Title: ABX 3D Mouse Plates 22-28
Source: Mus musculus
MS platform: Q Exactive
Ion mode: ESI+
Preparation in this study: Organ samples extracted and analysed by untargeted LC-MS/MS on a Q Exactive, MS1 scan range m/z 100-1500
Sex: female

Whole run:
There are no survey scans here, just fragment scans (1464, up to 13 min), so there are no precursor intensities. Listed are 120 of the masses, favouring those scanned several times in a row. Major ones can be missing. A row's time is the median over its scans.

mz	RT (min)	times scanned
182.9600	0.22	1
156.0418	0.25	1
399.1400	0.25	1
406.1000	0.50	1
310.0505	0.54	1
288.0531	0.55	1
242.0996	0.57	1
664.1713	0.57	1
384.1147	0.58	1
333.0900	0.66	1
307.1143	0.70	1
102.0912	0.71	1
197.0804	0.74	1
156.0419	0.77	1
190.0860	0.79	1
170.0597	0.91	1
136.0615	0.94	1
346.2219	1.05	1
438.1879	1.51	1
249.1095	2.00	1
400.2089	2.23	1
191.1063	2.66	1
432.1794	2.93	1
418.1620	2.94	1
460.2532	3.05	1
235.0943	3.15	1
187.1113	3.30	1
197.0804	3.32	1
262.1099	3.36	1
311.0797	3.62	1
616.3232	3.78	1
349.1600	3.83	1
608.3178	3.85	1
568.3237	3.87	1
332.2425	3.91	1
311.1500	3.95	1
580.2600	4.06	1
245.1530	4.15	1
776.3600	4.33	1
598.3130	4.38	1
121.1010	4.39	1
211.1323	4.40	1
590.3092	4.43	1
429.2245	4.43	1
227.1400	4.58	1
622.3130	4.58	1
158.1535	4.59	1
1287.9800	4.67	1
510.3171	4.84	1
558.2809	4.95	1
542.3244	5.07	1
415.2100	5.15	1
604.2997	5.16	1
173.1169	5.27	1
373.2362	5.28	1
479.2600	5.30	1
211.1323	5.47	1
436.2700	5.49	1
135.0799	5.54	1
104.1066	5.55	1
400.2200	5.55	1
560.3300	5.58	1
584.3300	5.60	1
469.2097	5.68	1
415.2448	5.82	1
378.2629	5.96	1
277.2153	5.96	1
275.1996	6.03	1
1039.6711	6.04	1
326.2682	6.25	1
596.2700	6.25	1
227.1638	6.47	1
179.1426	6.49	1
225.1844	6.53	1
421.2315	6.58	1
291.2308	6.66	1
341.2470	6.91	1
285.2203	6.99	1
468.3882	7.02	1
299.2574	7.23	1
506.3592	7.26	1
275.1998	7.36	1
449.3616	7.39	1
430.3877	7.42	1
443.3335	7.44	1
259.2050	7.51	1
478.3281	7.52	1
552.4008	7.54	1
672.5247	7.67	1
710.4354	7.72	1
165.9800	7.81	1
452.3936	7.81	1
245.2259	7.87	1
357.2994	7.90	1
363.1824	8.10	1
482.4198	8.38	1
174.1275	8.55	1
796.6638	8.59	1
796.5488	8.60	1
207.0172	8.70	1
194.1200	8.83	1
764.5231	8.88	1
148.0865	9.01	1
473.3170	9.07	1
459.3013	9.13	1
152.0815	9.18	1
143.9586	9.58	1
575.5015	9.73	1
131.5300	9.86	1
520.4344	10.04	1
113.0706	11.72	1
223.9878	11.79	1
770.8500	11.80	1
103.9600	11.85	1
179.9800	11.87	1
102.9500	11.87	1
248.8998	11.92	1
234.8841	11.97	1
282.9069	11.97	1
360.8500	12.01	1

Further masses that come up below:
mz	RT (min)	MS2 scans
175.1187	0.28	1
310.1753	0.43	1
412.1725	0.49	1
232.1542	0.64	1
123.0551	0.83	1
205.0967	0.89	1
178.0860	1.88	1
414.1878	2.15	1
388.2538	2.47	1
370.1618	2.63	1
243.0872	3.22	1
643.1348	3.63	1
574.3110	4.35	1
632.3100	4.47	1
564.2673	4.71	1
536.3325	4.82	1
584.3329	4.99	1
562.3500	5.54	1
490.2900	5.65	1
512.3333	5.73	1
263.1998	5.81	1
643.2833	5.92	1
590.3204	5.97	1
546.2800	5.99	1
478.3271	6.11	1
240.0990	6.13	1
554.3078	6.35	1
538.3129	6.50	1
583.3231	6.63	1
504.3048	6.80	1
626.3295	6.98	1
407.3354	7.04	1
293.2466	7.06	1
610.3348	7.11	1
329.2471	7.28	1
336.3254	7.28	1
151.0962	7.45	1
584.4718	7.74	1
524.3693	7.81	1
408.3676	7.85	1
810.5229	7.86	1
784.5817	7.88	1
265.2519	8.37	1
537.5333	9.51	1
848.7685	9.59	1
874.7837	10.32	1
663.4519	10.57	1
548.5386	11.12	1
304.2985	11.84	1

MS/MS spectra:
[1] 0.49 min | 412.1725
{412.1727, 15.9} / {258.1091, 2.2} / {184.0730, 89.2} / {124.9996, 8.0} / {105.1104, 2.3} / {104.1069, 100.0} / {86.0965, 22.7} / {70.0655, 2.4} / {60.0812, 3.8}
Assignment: A weak lead: LPC 8:2;O2, C16H30NO9P, [M+H]+.
Assigned peaks: m/z 412.1727 precursor; m/z 184.0730 C5H15NO4P+; m/z 124.9996 C2H6O4P+; m/z 104.1069 C5H14NO+; m/z 86.0965 C5H12N+

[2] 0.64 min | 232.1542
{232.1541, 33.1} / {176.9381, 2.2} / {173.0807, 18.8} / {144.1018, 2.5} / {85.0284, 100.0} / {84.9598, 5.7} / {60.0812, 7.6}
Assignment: Lipid: CAR 4:0 (C11H21NO4, [M+H]+).
Assigned peaks: m/z 232.1541 precursor; m/z 173.0807 C8H13O4+ (loss of C3H9N); m/z 85.0284 C4H5O2+; m/z 60.0812 C3H10N+

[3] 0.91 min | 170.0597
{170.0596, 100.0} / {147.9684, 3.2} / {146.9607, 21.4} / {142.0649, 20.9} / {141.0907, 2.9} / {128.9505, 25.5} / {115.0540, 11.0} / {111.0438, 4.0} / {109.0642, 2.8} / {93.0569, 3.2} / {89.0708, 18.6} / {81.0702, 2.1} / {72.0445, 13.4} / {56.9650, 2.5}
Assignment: Tentatively Indoleacrylic acid, O=C(O)C=Cc1c[nH]c2ccccc12 (C11H9NO2, [M+H-H2O]+).

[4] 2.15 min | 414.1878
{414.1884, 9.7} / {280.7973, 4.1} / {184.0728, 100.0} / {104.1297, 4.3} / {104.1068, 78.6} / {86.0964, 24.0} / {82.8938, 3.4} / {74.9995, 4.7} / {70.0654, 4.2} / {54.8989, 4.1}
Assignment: A weak lead: LPC 8:1;O2, C16H32NO9P, [M+H]+.
Assigned peaks: m/z 414.1884 precursor; m/z 184.0728 C5H15NO4P+; m/z 104.1068 C5H14NO+; m/z 86.0964 C5H12N+; m/z 70.0654 C4H8N+

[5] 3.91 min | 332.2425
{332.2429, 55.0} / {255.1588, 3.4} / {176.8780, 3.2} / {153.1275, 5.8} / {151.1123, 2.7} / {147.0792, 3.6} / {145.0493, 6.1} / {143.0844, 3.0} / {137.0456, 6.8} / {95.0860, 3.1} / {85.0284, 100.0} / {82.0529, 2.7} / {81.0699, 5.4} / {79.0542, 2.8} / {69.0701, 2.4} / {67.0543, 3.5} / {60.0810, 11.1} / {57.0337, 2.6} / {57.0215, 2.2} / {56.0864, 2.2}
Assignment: [M+H]+ of CAR 10:0;O, C17H33NO5 (rule-based lipid annotation).
Assigned peaks: m/z 332.2429 precursor; m/z 153.1275 C10H17O+; m/z 145.0493 C6H9O4+; m/z 85.0284 C4H5O2+; m/z 81.0699 C6H9+; m/z 60.0810 C3H10N+

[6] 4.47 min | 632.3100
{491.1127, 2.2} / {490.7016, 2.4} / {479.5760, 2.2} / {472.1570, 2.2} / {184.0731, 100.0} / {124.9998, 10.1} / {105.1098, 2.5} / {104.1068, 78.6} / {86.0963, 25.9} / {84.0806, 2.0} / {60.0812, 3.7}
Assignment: A weak lead: LPC 24:7, C32H52NO7P, [M+K]+.
Assigned peaks: m/z 104.1068 C5H14NO+; m/z 86.0963 C5H12N+

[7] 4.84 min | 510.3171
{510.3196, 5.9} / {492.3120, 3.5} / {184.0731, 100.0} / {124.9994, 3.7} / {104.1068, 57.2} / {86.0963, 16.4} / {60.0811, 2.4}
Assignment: A weak lead: LPC 16:1;O, C24H48NO8P, [M+H]+.
Assigned peaks: m/z 510.3196 precursor; m/z 184.0731 C5H15NO4P+; m/z 104.1068 C5H14NO+; m/z 86.0963 C5H12N+

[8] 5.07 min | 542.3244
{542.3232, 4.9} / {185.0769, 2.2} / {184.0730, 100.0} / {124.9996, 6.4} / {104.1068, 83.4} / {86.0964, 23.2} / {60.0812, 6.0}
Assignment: Level 3: LPC 20:5 | C28H48NO7P | [M+H]+. The chain is known only by its carbons and double bonds.
Assigned peaks: m/z 542.3232 precursor; m/z 184.0730 C5H15NO4P+; m/z 124.9996 C2H6O4P+; m/z 104.1068 C5H14NO+; m/z 86.0964 C5H12N+; m/z 60.0812 C3H10N+

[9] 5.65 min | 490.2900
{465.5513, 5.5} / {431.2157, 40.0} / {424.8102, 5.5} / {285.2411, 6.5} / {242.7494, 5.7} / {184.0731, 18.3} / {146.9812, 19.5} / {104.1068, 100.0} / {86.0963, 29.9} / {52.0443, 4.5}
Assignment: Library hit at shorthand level: LPC 14:0 | C22H46NO7P | [M+Na]+. Branching and the place of the chain on the backbone are not determined. Belongs to lysophosphatidylcholine.
Assigned peaks: m/z 431.2157 C19H37NaO7P+ (loss of C3H9N); m/z 285.2411 C17H33O3+; m/z 146.9812 C2H5NaO4P+; m/z 104.1068 C5H14NO+; m/z 86.0963 C5H12N+

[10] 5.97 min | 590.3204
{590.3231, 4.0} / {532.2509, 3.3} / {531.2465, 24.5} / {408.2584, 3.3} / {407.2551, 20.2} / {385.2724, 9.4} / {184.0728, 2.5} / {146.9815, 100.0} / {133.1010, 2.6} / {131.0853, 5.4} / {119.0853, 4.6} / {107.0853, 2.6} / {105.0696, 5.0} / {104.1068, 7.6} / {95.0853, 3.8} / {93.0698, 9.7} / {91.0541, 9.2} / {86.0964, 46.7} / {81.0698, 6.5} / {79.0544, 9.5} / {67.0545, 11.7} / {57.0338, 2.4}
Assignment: A weak lead: LPC 22:6, C30H50NO7P, [M+Na]+.
Assigned peaks: m/z 590.3231 precursor; m/z 531.2465 C27H41NaO7P+ (loss of C3H9N); m/z 146.9815 C2H5NaO4P+; m/z 131.0853 C10H11+; m/z 119.0853 C9H11+; m/z 105.0696 C8H9+; m/z 104.1068 C5H14NO+; m/z 93.0698 C7H9+; m/z 91.0541 C7H7+; m/z 86.0964 C5H12N+; m/z 81.0698 C6H9+; m/z 79.0544 C6H7+; m/z 67.0545 C5H7+

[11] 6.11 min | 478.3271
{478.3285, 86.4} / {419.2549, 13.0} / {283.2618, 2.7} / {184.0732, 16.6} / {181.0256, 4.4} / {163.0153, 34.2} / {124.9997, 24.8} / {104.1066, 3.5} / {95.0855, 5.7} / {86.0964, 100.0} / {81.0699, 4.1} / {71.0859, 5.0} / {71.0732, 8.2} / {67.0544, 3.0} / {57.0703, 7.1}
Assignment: Likely the lipid LPC 16:0 (C24H50NO7P, [M+H-H2O]+).
Assigned peaks: m/z 478.3285 precursor; m/z 419.2549 C21H40O6P+ (loss of C3H9N); m/z 184.0732 C5H15NO4P+; m/z 181.0256 C5H10O5P+; m/z 163.0153 C5H8O4P+; m/z 124.9997 C2H6O4P+; m/z 95.0855 C7H11+; m/z 86.0964 C5H12N+; m/z 81.0699 C6H9+; m/z 71.0859 C5H11+; m/z 57.0703 C4H9+

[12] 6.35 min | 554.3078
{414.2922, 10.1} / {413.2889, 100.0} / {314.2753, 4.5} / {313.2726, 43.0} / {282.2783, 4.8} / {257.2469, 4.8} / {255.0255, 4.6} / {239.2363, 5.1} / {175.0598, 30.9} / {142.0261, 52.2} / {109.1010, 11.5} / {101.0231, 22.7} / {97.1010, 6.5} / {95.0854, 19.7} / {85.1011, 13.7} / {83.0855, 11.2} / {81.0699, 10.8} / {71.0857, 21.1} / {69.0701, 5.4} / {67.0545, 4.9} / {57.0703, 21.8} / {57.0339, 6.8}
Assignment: Likely the lipid PE 20:1;O2 (C25H48NO10P, [M+H]+).
Assigned peaks: m/z 413.2889 C23H41O6+; m/z 313.2726 C19H37O3+; m/z 282.2783 C18H36NO+; m/z 257.2469 C16H33O2+; m/z 255.0255 C7H12O8P+; m/z 239.2363 C16H31O+; m/z 175.0598 C7H11O5+; m/z 142.0261 C2H9NO4P+; m/z 109.1010 C8H13+; m/z 101.0231 C4H5O3+; m/z 97.1010 C7H13+; m/z 95.0854 C7H11+; m/z 85.1011 C6H13+; m/z 83.0855 C6H11+; m/z 81.0699 C6H9+; m/z 71.0857 C5H11+; m/z 69.0701 C5H9+; m/z 67.0545 C5H7+; m/z 57.0703 C4H9+; m/z 57.0339 C3H5O+

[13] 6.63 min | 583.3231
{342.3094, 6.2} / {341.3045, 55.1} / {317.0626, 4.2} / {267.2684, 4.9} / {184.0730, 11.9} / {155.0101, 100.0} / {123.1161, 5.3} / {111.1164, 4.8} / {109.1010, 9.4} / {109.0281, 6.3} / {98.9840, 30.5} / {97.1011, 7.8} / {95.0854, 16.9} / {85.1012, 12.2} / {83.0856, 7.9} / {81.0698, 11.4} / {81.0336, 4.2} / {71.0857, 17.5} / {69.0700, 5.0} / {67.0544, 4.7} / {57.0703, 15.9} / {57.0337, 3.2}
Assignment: Likely the lipid LPI 18:0 (C27H53O12P, [M+H-H2O]+).
Assigned peaks: m/z 341.3045 C21H41O3+; m/z 317.0626 C9H18O10P+; m/z 267.2684 C18H35O+; m/z 155.0101 C3H8O5P+; m/z 123.1161 C9H15+; m/z 111.1164 C8H15+; m/z 109.1010 C8H13+; m/z 109.0281 C6H5O2+; m/z 98.9840 H4O4P+; m/z 97.1011 C7H13+; m/z 95.0854 C7H11+; m/z 85.1012 C6H13+; m/z 83.0856 C6H11+; m/z 81.0698 C6H9+; m/z 81.0336 C5H5O+; m/z 71.0857 C5H11+; m/z 69.0700 C5H9+; m/z 67.0544 C5H7+; m/z 57.0703 C4H9+

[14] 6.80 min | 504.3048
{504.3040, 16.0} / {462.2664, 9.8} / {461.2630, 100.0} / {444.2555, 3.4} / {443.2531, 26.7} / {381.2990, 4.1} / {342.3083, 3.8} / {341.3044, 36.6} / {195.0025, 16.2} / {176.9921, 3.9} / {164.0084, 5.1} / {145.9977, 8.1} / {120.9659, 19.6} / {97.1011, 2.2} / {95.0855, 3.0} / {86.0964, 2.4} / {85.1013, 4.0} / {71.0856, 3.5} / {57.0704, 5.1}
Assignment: LPE 18:0, C23H48NO7P, [M+Na]+ (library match). Belongs to lysophosphatidylethanolamine.
Assigned peaks: m/z 504.3040 precursor; m/z 461.2630 C21H43NaO7P+ (loss of C2H5N); m/z 443.2531 C21H41NaO6P+ (loss of C2H7NO); m/z 341.3044 C21H41O3+; m/z 195.0025 C3H9NaO6P+; m/z 176.9921 C3H7NaO5P+; m/z 164.0084 C2H8NNaO4P+; m/z 145.9977 C2H6NNaO3P+

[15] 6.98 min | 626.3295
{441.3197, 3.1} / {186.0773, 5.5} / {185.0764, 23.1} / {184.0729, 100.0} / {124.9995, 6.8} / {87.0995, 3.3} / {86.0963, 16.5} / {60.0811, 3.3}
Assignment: A weak lead: PS 22:1;O2, C28H52NO12P, [M+H]+. A better scan would help confirm this.
Assigned peaks: m/z 184.0729 C5H15NO4P+; m/z 124.9995 C2H6O4P+; m/z 86.0963 C5H12N+

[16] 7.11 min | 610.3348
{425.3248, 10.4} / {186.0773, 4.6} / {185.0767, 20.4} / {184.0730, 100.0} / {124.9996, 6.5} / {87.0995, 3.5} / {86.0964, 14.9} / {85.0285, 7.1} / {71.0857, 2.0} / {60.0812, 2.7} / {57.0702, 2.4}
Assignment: A weak lead: PS 22:1;O, C28H52NO11P, [M+H]+.
Assigned peaks: m/z 425.3248 C25H45O5+; m/z 184.0730 C5H15NO4P+; m/z 124.9996 C2H6O4P+; m/z 86.0964 C5H12N+; m/z 85.0285 C4H5O2+

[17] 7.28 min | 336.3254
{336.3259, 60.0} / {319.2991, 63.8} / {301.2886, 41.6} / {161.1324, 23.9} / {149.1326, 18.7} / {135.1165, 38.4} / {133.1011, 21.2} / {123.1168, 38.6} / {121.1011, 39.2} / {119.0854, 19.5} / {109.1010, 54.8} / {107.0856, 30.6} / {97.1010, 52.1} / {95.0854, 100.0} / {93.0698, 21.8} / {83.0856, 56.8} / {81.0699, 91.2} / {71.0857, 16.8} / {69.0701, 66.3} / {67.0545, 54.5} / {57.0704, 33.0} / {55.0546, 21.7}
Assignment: A weak lead: FA 22:2 amide, C22H41NO, [M+H]+.
Assigned peaks: m/z 336.3259 precursor; m/z 319.2991 C22H39O+ (loss of NH3); m/z 301.2886 C22H37+ (loss of H2O + NH3); m/z 161.1324 C12H17+; m/z 149.1326 C11H17+; m/z 135.1165 C10H15+; m/z 133.1011 C10H13+; m/z 123.1168 C9H15+; m/z 121.1011 C9H13+; m/z 119.0854 C9H11+; m/z 109.1010 C8H13+; m/z 107.0856 C8H11+; m/z 97.1010 C7H13+; m/z 95.0854 C7H11+; m/z 93.0698 C7H9+; m/z 83.0856 C6H11+; m/z 81.0699 C6H9+; m/z 71.0857 C5H11+; m/z 69.0701 C5H9+; m/z 67.0545 C5H7+; m/z 57.0704 C4H9+; m/z 55.0546 C4H7+

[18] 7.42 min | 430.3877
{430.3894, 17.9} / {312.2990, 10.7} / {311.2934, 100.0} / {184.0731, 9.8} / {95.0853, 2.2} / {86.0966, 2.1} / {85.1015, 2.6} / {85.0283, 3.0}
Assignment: Tentatively bis(2-hydroxyethyl)-methyl-(2-octadecanoyloxyethyl)azanium, CCCCCCCCCCCCCCCCCC(=O)OCC[N+](C)(CCO)CCO or a related isomer (C25H52NO4, [M]+).
Assigned peaks: m/z 430.3894 precursor; m/z 311.2934 C20H39O2+

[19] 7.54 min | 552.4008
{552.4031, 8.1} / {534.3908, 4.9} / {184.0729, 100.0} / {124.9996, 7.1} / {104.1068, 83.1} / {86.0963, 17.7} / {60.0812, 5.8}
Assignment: Fragments are those of a lysophosphatidylcholine. Mass fits LPC 20:0, C28H58NO7P, as [M+H]+. Branching and the place of the chain on the backbone are not determined.
Assigned peaks: m/z 552.4031 precursor; m/z 534.3908 C28H57NO6P+ (loss of H2O); m/z 184.0729 C5H15NO4P+; m/z 124.9996 C2H6O4P+; m/z 104.1068 C5H14NO+; m/z 86.0963 C5H12N+; m/z 60.0812 C3H10N+

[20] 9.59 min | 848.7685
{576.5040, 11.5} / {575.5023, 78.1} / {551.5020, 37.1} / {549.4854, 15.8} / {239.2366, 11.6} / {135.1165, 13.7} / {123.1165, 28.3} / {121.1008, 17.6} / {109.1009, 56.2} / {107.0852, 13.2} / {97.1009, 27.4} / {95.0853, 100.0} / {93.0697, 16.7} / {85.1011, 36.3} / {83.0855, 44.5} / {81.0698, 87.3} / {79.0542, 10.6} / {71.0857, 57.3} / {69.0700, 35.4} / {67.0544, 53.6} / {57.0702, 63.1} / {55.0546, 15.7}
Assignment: triacylglycerol; TG 50:2; C53H98O6; [M+NH4]+.
Assigned peaks: m/z 575.5023 C37H67O4+; m/z 551.5020 C35H67O4+; m/z 549.4854 C35H65O4+; m/z 239.2366 C16H31O+; m/z 135.1165 C10H15+; m/z 123.1165 C9H15+; m/z 121.1008 C9H13+; m/z 109.1009 C8H13+; m/z 107.0852 C8H11+; m/z 97.1009 C7H13+; m/z 95.0853 C7H11+; m/z 93.0697 C7H9+; m/z 85.1011 C6H13+; m/z 83.0855 C6H11+; m/z 81.0698 C6H9+; m/z 79.0542 C6H7+; m/z 71.0857 C5H11+; m/z 69.0700 C5H9+; m/z 67.0544 C5H7+; m/z 57.0702 C4H9+; m/z 55.0546 C4H7+

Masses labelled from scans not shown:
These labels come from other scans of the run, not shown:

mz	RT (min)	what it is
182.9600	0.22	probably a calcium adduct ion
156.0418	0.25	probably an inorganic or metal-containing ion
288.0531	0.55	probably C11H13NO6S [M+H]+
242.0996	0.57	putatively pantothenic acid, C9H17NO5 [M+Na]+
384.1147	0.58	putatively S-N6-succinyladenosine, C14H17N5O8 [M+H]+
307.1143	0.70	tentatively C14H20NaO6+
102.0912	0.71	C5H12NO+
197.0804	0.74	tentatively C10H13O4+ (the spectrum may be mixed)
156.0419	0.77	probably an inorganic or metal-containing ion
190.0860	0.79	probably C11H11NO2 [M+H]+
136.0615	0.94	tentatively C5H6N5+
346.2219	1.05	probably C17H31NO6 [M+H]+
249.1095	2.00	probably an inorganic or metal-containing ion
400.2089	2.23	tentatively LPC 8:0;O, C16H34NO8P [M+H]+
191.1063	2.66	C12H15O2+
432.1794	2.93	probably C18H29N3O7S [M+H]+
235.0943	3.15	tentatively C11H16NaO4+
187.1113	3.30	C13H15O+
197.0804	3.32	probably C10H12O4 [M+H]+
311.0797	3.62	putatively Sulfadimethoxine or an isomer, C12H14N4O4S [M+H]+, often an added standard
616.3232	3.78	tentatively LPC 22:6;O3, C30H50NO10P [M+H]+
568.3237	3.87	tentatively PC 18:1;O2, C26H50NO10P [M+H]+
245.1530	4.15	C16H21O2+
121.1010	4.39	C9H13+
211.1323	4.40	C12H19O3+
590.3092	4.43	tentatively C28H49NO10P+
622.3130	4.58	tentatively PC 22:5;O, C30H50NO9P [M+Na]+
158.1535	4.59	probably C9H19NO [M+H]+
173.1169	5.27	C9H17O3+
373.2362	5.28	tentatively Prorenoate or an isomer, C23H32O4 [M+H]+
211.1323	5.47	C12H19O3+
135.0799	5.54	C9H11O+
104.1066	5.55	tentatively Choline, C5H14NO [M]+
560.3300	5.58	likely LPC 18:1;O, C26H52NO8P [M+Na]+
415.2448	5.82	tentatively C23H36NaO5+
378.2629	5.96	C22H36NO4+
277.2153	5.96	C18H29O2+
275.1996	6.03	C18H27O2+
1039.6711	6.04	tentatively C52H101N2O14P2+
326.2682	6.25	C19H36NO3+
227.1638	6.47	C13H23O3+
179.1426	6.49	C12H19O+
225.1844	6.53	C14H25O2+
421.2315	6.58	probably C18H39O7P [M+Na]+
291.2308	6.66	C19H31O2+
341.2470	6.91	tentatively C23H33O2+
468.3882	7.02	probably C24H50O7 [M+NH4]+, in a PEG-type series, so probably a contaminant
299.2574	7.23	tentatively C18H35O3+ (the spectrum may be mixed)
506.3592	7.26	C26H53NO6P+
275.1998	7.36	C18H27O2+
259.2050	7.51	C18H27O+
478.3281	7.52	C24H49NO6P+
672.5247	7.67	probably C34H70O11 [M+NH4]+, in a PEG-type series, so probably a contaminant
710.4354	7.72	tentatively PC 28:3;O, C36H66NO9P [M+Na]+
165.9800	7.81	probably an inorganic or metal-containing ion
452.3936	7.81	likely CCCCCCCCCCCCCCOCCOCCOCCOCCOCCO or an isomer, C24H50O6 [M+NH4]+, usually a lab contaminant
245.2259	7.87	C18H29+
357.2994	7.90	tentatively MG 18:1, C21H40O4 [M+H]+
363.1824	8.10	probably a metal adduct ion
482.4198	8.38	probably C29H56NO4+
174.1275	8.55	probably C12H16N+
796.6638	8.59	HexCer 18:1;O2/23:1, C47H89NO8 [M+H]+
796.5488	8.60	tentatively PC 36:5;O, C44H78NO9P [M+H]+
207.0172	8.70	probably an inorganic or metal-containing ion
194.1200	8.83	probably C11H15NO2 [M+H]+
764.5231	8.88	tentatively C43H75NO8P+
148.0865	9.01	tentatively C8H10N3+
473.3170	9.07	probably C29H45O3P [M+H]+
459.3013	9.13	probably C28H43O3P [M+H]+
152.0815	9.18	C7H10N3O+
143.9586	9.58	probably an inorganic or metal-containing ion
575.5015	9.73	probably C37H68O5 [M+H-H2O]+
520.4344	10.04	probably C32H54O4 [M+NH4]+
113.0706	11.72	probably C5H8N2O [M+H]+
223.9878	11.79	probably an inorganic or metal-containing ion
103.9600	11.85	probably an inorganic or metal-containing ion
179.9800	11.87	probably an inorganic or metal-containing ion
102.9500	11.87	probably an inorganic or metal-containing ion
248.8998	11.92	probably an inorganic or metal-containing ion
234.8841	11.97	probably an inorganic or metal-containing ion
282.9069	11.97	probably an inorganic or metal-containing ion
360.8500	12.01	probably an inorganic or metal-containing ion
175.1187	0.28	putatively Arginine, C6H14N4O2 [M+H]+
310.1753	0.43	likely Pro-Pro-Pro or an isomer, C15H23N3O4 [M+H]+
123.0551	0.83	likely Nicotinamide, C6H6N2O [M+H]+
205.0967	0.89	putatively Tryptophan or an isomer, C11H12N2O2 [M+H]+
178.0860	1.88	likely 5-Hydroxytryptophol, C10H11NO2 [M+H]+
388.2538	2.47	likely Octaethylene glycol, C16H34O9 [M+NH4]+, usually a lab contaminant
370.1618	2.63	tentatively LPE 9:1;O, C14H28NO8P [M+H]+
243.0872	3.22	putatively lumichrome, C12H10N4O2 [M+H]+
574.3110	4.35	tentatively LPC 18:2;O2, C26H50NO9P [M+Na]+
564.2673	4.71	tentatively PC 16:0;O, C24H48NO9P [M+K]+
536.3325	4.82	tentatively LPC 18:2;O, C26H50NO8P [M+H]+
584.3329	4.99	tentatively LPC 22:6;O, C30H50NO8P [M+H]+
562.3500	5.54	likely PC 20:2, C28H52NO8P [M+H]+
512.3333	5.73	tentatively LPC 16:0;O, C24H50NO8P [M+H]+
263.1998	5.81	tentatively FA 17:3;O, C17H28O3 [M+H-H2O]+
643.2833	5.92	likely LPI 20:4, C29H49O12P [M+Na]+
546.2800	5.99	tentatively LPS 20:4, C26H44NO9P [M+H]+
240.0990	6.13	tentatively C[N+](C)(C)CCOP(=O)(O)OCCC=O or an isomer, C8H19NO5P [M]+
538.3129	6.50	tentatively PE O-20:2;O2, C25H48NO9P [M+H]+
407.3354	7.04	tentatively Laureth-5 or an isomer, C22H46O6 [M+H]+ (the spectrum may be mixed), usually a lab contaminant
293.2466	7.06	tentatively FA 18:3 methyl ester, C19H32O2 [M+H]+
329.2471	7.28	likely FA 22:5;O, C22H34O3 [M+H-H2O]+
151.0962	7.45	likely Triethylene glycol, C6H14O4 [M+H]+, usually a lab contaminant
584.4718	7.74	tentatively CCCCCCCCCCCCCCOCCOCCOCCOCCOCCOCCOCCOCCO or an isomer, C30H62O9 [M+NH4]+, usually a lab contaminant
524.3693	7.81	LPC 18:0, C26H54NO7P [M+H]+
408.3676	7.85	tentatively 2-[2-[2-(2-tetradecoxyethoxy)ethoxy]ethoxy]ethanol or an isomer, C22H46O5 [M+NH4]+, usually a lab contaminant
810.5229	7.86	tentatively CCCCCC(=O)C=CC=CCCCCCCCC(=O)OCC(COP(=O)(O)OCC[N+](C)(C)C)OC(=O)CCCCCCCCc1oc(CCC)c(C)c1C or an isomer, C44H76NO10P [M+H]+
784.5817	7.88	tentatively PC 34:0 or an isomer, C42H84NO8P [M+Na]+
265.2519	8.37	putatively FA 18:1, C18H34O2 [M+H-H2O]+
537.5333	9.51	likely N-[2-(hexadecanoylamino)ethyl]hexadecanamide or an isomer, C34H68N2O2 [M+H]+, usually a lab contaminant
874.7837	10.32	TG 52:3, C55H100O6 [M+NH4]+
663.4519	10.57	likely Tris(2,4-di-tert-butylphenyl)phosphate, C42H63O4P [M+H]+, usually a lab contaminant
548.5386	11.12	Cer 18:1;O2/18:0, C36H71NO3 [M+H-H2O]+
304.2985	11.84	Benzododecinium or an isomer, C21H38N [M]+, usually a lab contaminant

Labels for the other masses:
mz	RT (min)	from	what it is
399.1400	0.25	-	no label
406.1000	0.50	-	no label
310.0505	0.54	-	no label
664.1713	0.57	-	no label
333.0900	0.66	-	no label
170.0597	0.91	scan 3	tentatively Indoleacrylic acid, C11H9NO2 [M+H-H2O]+
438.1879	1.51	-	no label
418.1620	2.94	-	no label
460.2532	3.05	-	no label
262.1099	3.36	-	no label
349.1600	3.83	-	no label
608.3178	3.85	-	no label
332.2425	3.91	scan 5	CAR 10:0;O, C17H33NO5 [M+H]+
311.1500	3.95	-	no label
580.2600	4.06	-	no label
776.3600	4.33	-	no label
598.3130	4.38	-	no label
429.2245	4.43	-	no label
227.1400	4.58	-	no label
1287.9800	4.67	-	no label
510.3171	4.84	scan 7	tentatively LPC 16:1;O, C24H48NO8P [M+H]+
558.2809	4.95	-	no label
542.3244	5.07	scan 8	LPC 20:5, C28H48NO7P [M+H]+
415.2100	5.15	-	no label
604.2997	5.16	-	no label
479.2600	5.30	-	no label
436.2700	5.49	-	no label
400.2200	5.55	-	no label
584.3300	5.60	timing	probably [M+Na]+ of the molecule that gives 562.3500 (likely PC 20:2)
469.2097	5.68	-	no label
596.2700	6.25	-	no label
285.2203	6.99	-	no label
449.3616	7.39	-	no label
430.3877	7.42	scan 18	tentatively bis(2-hydroxyethyl)-methyl-(2-octadecanoyloxyethyl)azanium or an isomer, C25H52NO4 [M]+, usually a lab contaminant
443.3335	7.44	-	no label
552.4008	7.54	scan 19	LPC 20:0, C28H58NO7P [M+H]+
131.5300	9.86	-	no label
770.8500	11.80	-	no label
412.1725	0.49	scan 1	tentatively LPC 8:2;O2, C16H30NO9P [M+H]+
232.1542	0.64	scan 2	CAR 4:0, C11H21NO4 [M+H]+
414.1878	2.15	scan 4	tentatively LPC 8:1;O2, C16H32NO9P [M+H]+
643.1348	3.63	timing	probably [2M+Na]+ of the molecule that gives 311.0797 (putatively Sulfadimethoxine or an isomer), often an added standard
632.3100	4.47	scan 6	tentatively LPC 24:7, C32H52NO7P [M+K]+
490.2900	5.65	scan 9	putatively LPC 14:0, C22H46NO7P [M+Na]+
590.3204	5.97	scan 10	tentatively LPC 22:6, C30H50NO7P [M+Na]+
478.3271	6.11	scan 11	likely LPC 16:0, C24H50NO7P [M+H-H2O]+
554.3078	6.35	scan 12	likely PE 20:1;O2, C25H48NO10P [M+H]+
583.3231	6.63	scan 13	likely LPI 18:0, C27H53O12P [M+H-H2O]+
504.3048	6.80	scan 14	putatively LPE 18:0, C23H48NO7P [M+Na]+
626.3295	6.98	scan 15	tentatively PS 22:1;O2, C28H52NO12P [M+H]+
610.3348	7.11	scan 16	tentatively PS 22:1;O, C28H52NO11P [M+H]+
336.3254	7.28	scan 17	tentatively FA 22:2 amide, C22H41NO [M+H]+, usually a lab contaminant
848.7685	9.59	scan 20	TG 50:2, C53H98O6 [M+NH4]+

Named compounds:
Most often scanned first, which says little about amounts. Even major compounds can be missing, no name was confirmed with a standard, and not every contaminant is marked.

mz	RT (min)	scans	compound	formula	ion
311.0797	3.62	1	putatively Sulfadimethoxine or an isomer, often an added standard	C12H14N4O4S	[M+H]+
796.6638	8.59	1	HexCer 18:1;O2/23:1	C47H89NO8	[M+H]+
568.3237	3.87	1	tentatively PC 18:1;O2	C26H50NO10P	[M+H]+
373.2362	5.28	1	tentatively Prorenoate or an isomer	C23H32O4	[M+H]+
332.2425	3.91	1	CAR 10:0;O	C17H33NO5	[M+H]+
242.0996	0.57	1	putatively pantothenic acid	C9H17NO5	[M+Na]+
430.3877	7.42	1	tentatively bis(2-hydroxyethyl)-methyl-(2-octadecanoyloxyethyl)azanium or an isomer, usually a lab contaminant	C25H52NO4	[M]+
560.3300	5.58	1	likely LPC 18:1;O	C26H52NO8P	[M+Na]+
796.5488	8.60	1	tentatively PC 36:5;O	C44H78NO9P	[M+H]+
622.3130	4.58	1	tentatively PC 22:5;O	C30H50NO9P	[M+Na]+
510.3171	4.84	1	tentatively LPC 16:1;O	C24H48NO8P	[M+H]+
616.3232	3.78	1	tentatively LPC 22:6;O3	C30H50NO10P	[M+H]+
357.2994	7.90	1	tentatively MG 18:1	C21H40O4	[M+H]+
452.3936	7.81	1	likely CCCCCCCCCCCCCCOCCOCCOCCOCCOCCO or an isomer, usually a lab contaminant	C24H50O6	[M+NH4]+
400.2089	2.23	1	tentatively LPC 8:0;O	C16H34NO8P	[M+H]+
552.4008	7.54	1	LPC 20:0	C28H58NO7P	[M+H]+
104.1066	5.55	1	tentatively Choline	C5H14NO	[M]+
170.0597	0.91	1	tentatively Indoleacrylic acid	C11H9NO2	[M+H-H2O]+
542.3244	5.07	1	LPC 20:5	C28H48NO7P	[M+H]+
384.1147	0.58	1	putatively S-N6-succinyladenosine	C14H17N5O8	[M+H]+
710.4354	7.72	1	tentatively PC 28:3;O	C36H66NO9P	[M+Na]+
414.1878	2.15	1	tentatively LPC 8:1;O2	C16H32NO9P	[M+H]+
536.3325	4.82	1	tentatively LPC 18:2;O	C26H50NO8P	[M+H]+
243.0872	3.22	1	putatively lumichrome	C12H10N4O2	[M+H]+
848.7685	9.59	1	TG 50:2	C53H98O6	[M+NH4]+
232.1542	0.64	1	CAR 4:0	C11H21NO4	[M+H]+
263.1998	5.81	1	tentatively FA 17:3;O	C17H28O3	[M+H-H2O]+
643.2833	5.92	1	likely LPI 20:4	C29H49O12P	[M+Na]+
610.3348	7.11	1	tentatively PS 22:1;O	C28H52NO11P	[M+H]+
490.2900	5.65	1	putatively LPC 14:0	C22H46NO7P	[M+Na]+
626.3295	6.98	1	tentatively PS 22:1;O2	C28H52NO12P	[M+H]+
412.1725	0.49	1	tentatively LPC 8:2;O2	C16H30NO9P	[M+H]+
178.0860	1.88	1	likely 5-Hydroxytryptophol	C10H11NO2	[M+H]+
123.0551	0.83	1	likely Nicotinamide	C6H6N2O	[M+H]+
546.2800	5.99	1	tentatively LPS 20:4	C26H44NO9P	[M+H]+
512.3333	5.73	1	tentatively LPC 16:0;O	C24H50NO8P	[M+H]+
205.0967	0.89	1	putatively Tryptophan or an isomer	C11H12N2O2	[M+H]+
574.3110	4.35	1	tentatively LPC 18:2;O2	C26H50NO9P	[M+Na]+
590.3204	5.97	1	tentatively LPC 22:6	C30H50NO7P	[M+Na]+
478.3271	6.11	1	likely LPC 16:0	C24H50NO7P	[M+H-H2O]+
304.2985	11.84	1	Benzododecinium or an isomer, usually a lab contaminant	C21H38N	[M]+
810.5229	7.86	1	tentatively CCCCCC(=O)C=CC=CCCCCCCCC(=O)OCC(COP(=O)(O)OCC[N+](C)(C)C)OC(=O)CCCCCCCCc1oc(CCC)c(C)c1C or an isomer	C44H76NO10P	[M+H]+
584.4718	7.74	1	tentatively CCCCCCCCCCCCCCOCCOCCOCCOCCOCCOCCOCCOCCO or an isomer, usually a lab contaminant	C30H62O9	[M+NH4]+
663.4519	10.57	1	likely Tris(2,4-di-tert-butylphenyl)phosphate, usually a lab contaminant	C42H63O4P	[M+H]+
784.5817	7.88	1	tentatively PC 34:0 or an isomer	C42H84NO8P	[M+Na]+
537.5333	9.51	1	likely N-[2-(hexadecanoylamino)ethyl]hexadecanamide or an isomer, usually a lab contaminant	C34H68N2O2	[M+H]+
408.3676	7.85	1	tentatively 2-[2-[2-(2-tetradecoxyethoxy)ethoxy]ethoxy]ethanol or an isomer, usually a lab contaminant	C22H46O5	[M+NH4]+
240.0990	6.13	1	tentatively C[N+](C)(C)CCOP(=O)(O)OCCC=O or an isomer	C8H19NO5P	[M]+
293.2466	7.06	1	tentatively FA 18:3 methyl ester	C19H32O2	[M+H]+
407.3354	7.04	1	tentatively Laureth-5 or an isomer (the spectrum may be mixed), usually a lab contaminant	C22H46O6	[M+H]+
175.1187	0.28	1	putatively Arginine	C6H14N4O2	[M+H]+
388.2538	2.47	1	likely Octaethylene glycol, usually a lab contaminant	C16H34O9	[M+NH4]+
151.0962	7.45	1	likely Triethylene glycol, usually a lab contaminant	C6H14O4	[M+H]+
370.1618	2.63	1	tentatively LPE 9:1;O	C14H28NO8P	[M+H]+
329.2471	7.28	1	likely FA 22:5;O	C22H34O3	[M+H-H2O]+
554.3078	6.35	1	likely PE 20:1;O2	C25H48NO10P	[M+H]+
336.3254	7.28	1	tentatively FA 22:2 amide, usually a lab contaminant	C22H41NO	[M+H]+
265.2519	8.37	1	putatively FA 18:1	C18H34O2	[M+H-H2O]+
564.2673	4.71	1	tentatively PC 16:0;O	C24H48NO9P	[M+K]+
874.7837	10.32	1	TG 52:3	C55H100O6	[M+NH4]+
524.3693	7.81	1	LPC 18:0	C26H54NO7P	[M+H]+
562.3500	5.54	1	likely PC 20:2	C28H52NO8P	[M+H]+
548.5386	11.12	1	Cer 18:1;O2/18:0	C36H71NO3	[M+H-H2O]+
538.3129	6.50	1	tentatively PE O-20:2;O2	C25H48NO9P	[M+H]+
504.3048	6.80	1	putatively LPE 18:0	C23H48NO7P	[M+Na]+
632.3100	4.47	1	tentatively LPC 24:7	C32H52NO7P	[M+K]+
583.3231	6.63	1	likely LPI 18:0	C27H53O12P	[M+H-H2O]+
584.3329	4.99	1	tentatively LPC 22:6;O	C30H50NO8P	[M+H]+
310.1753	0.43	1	likely Pro-Pro-Pro or an isomer	C15H23N3O4	[M+H]+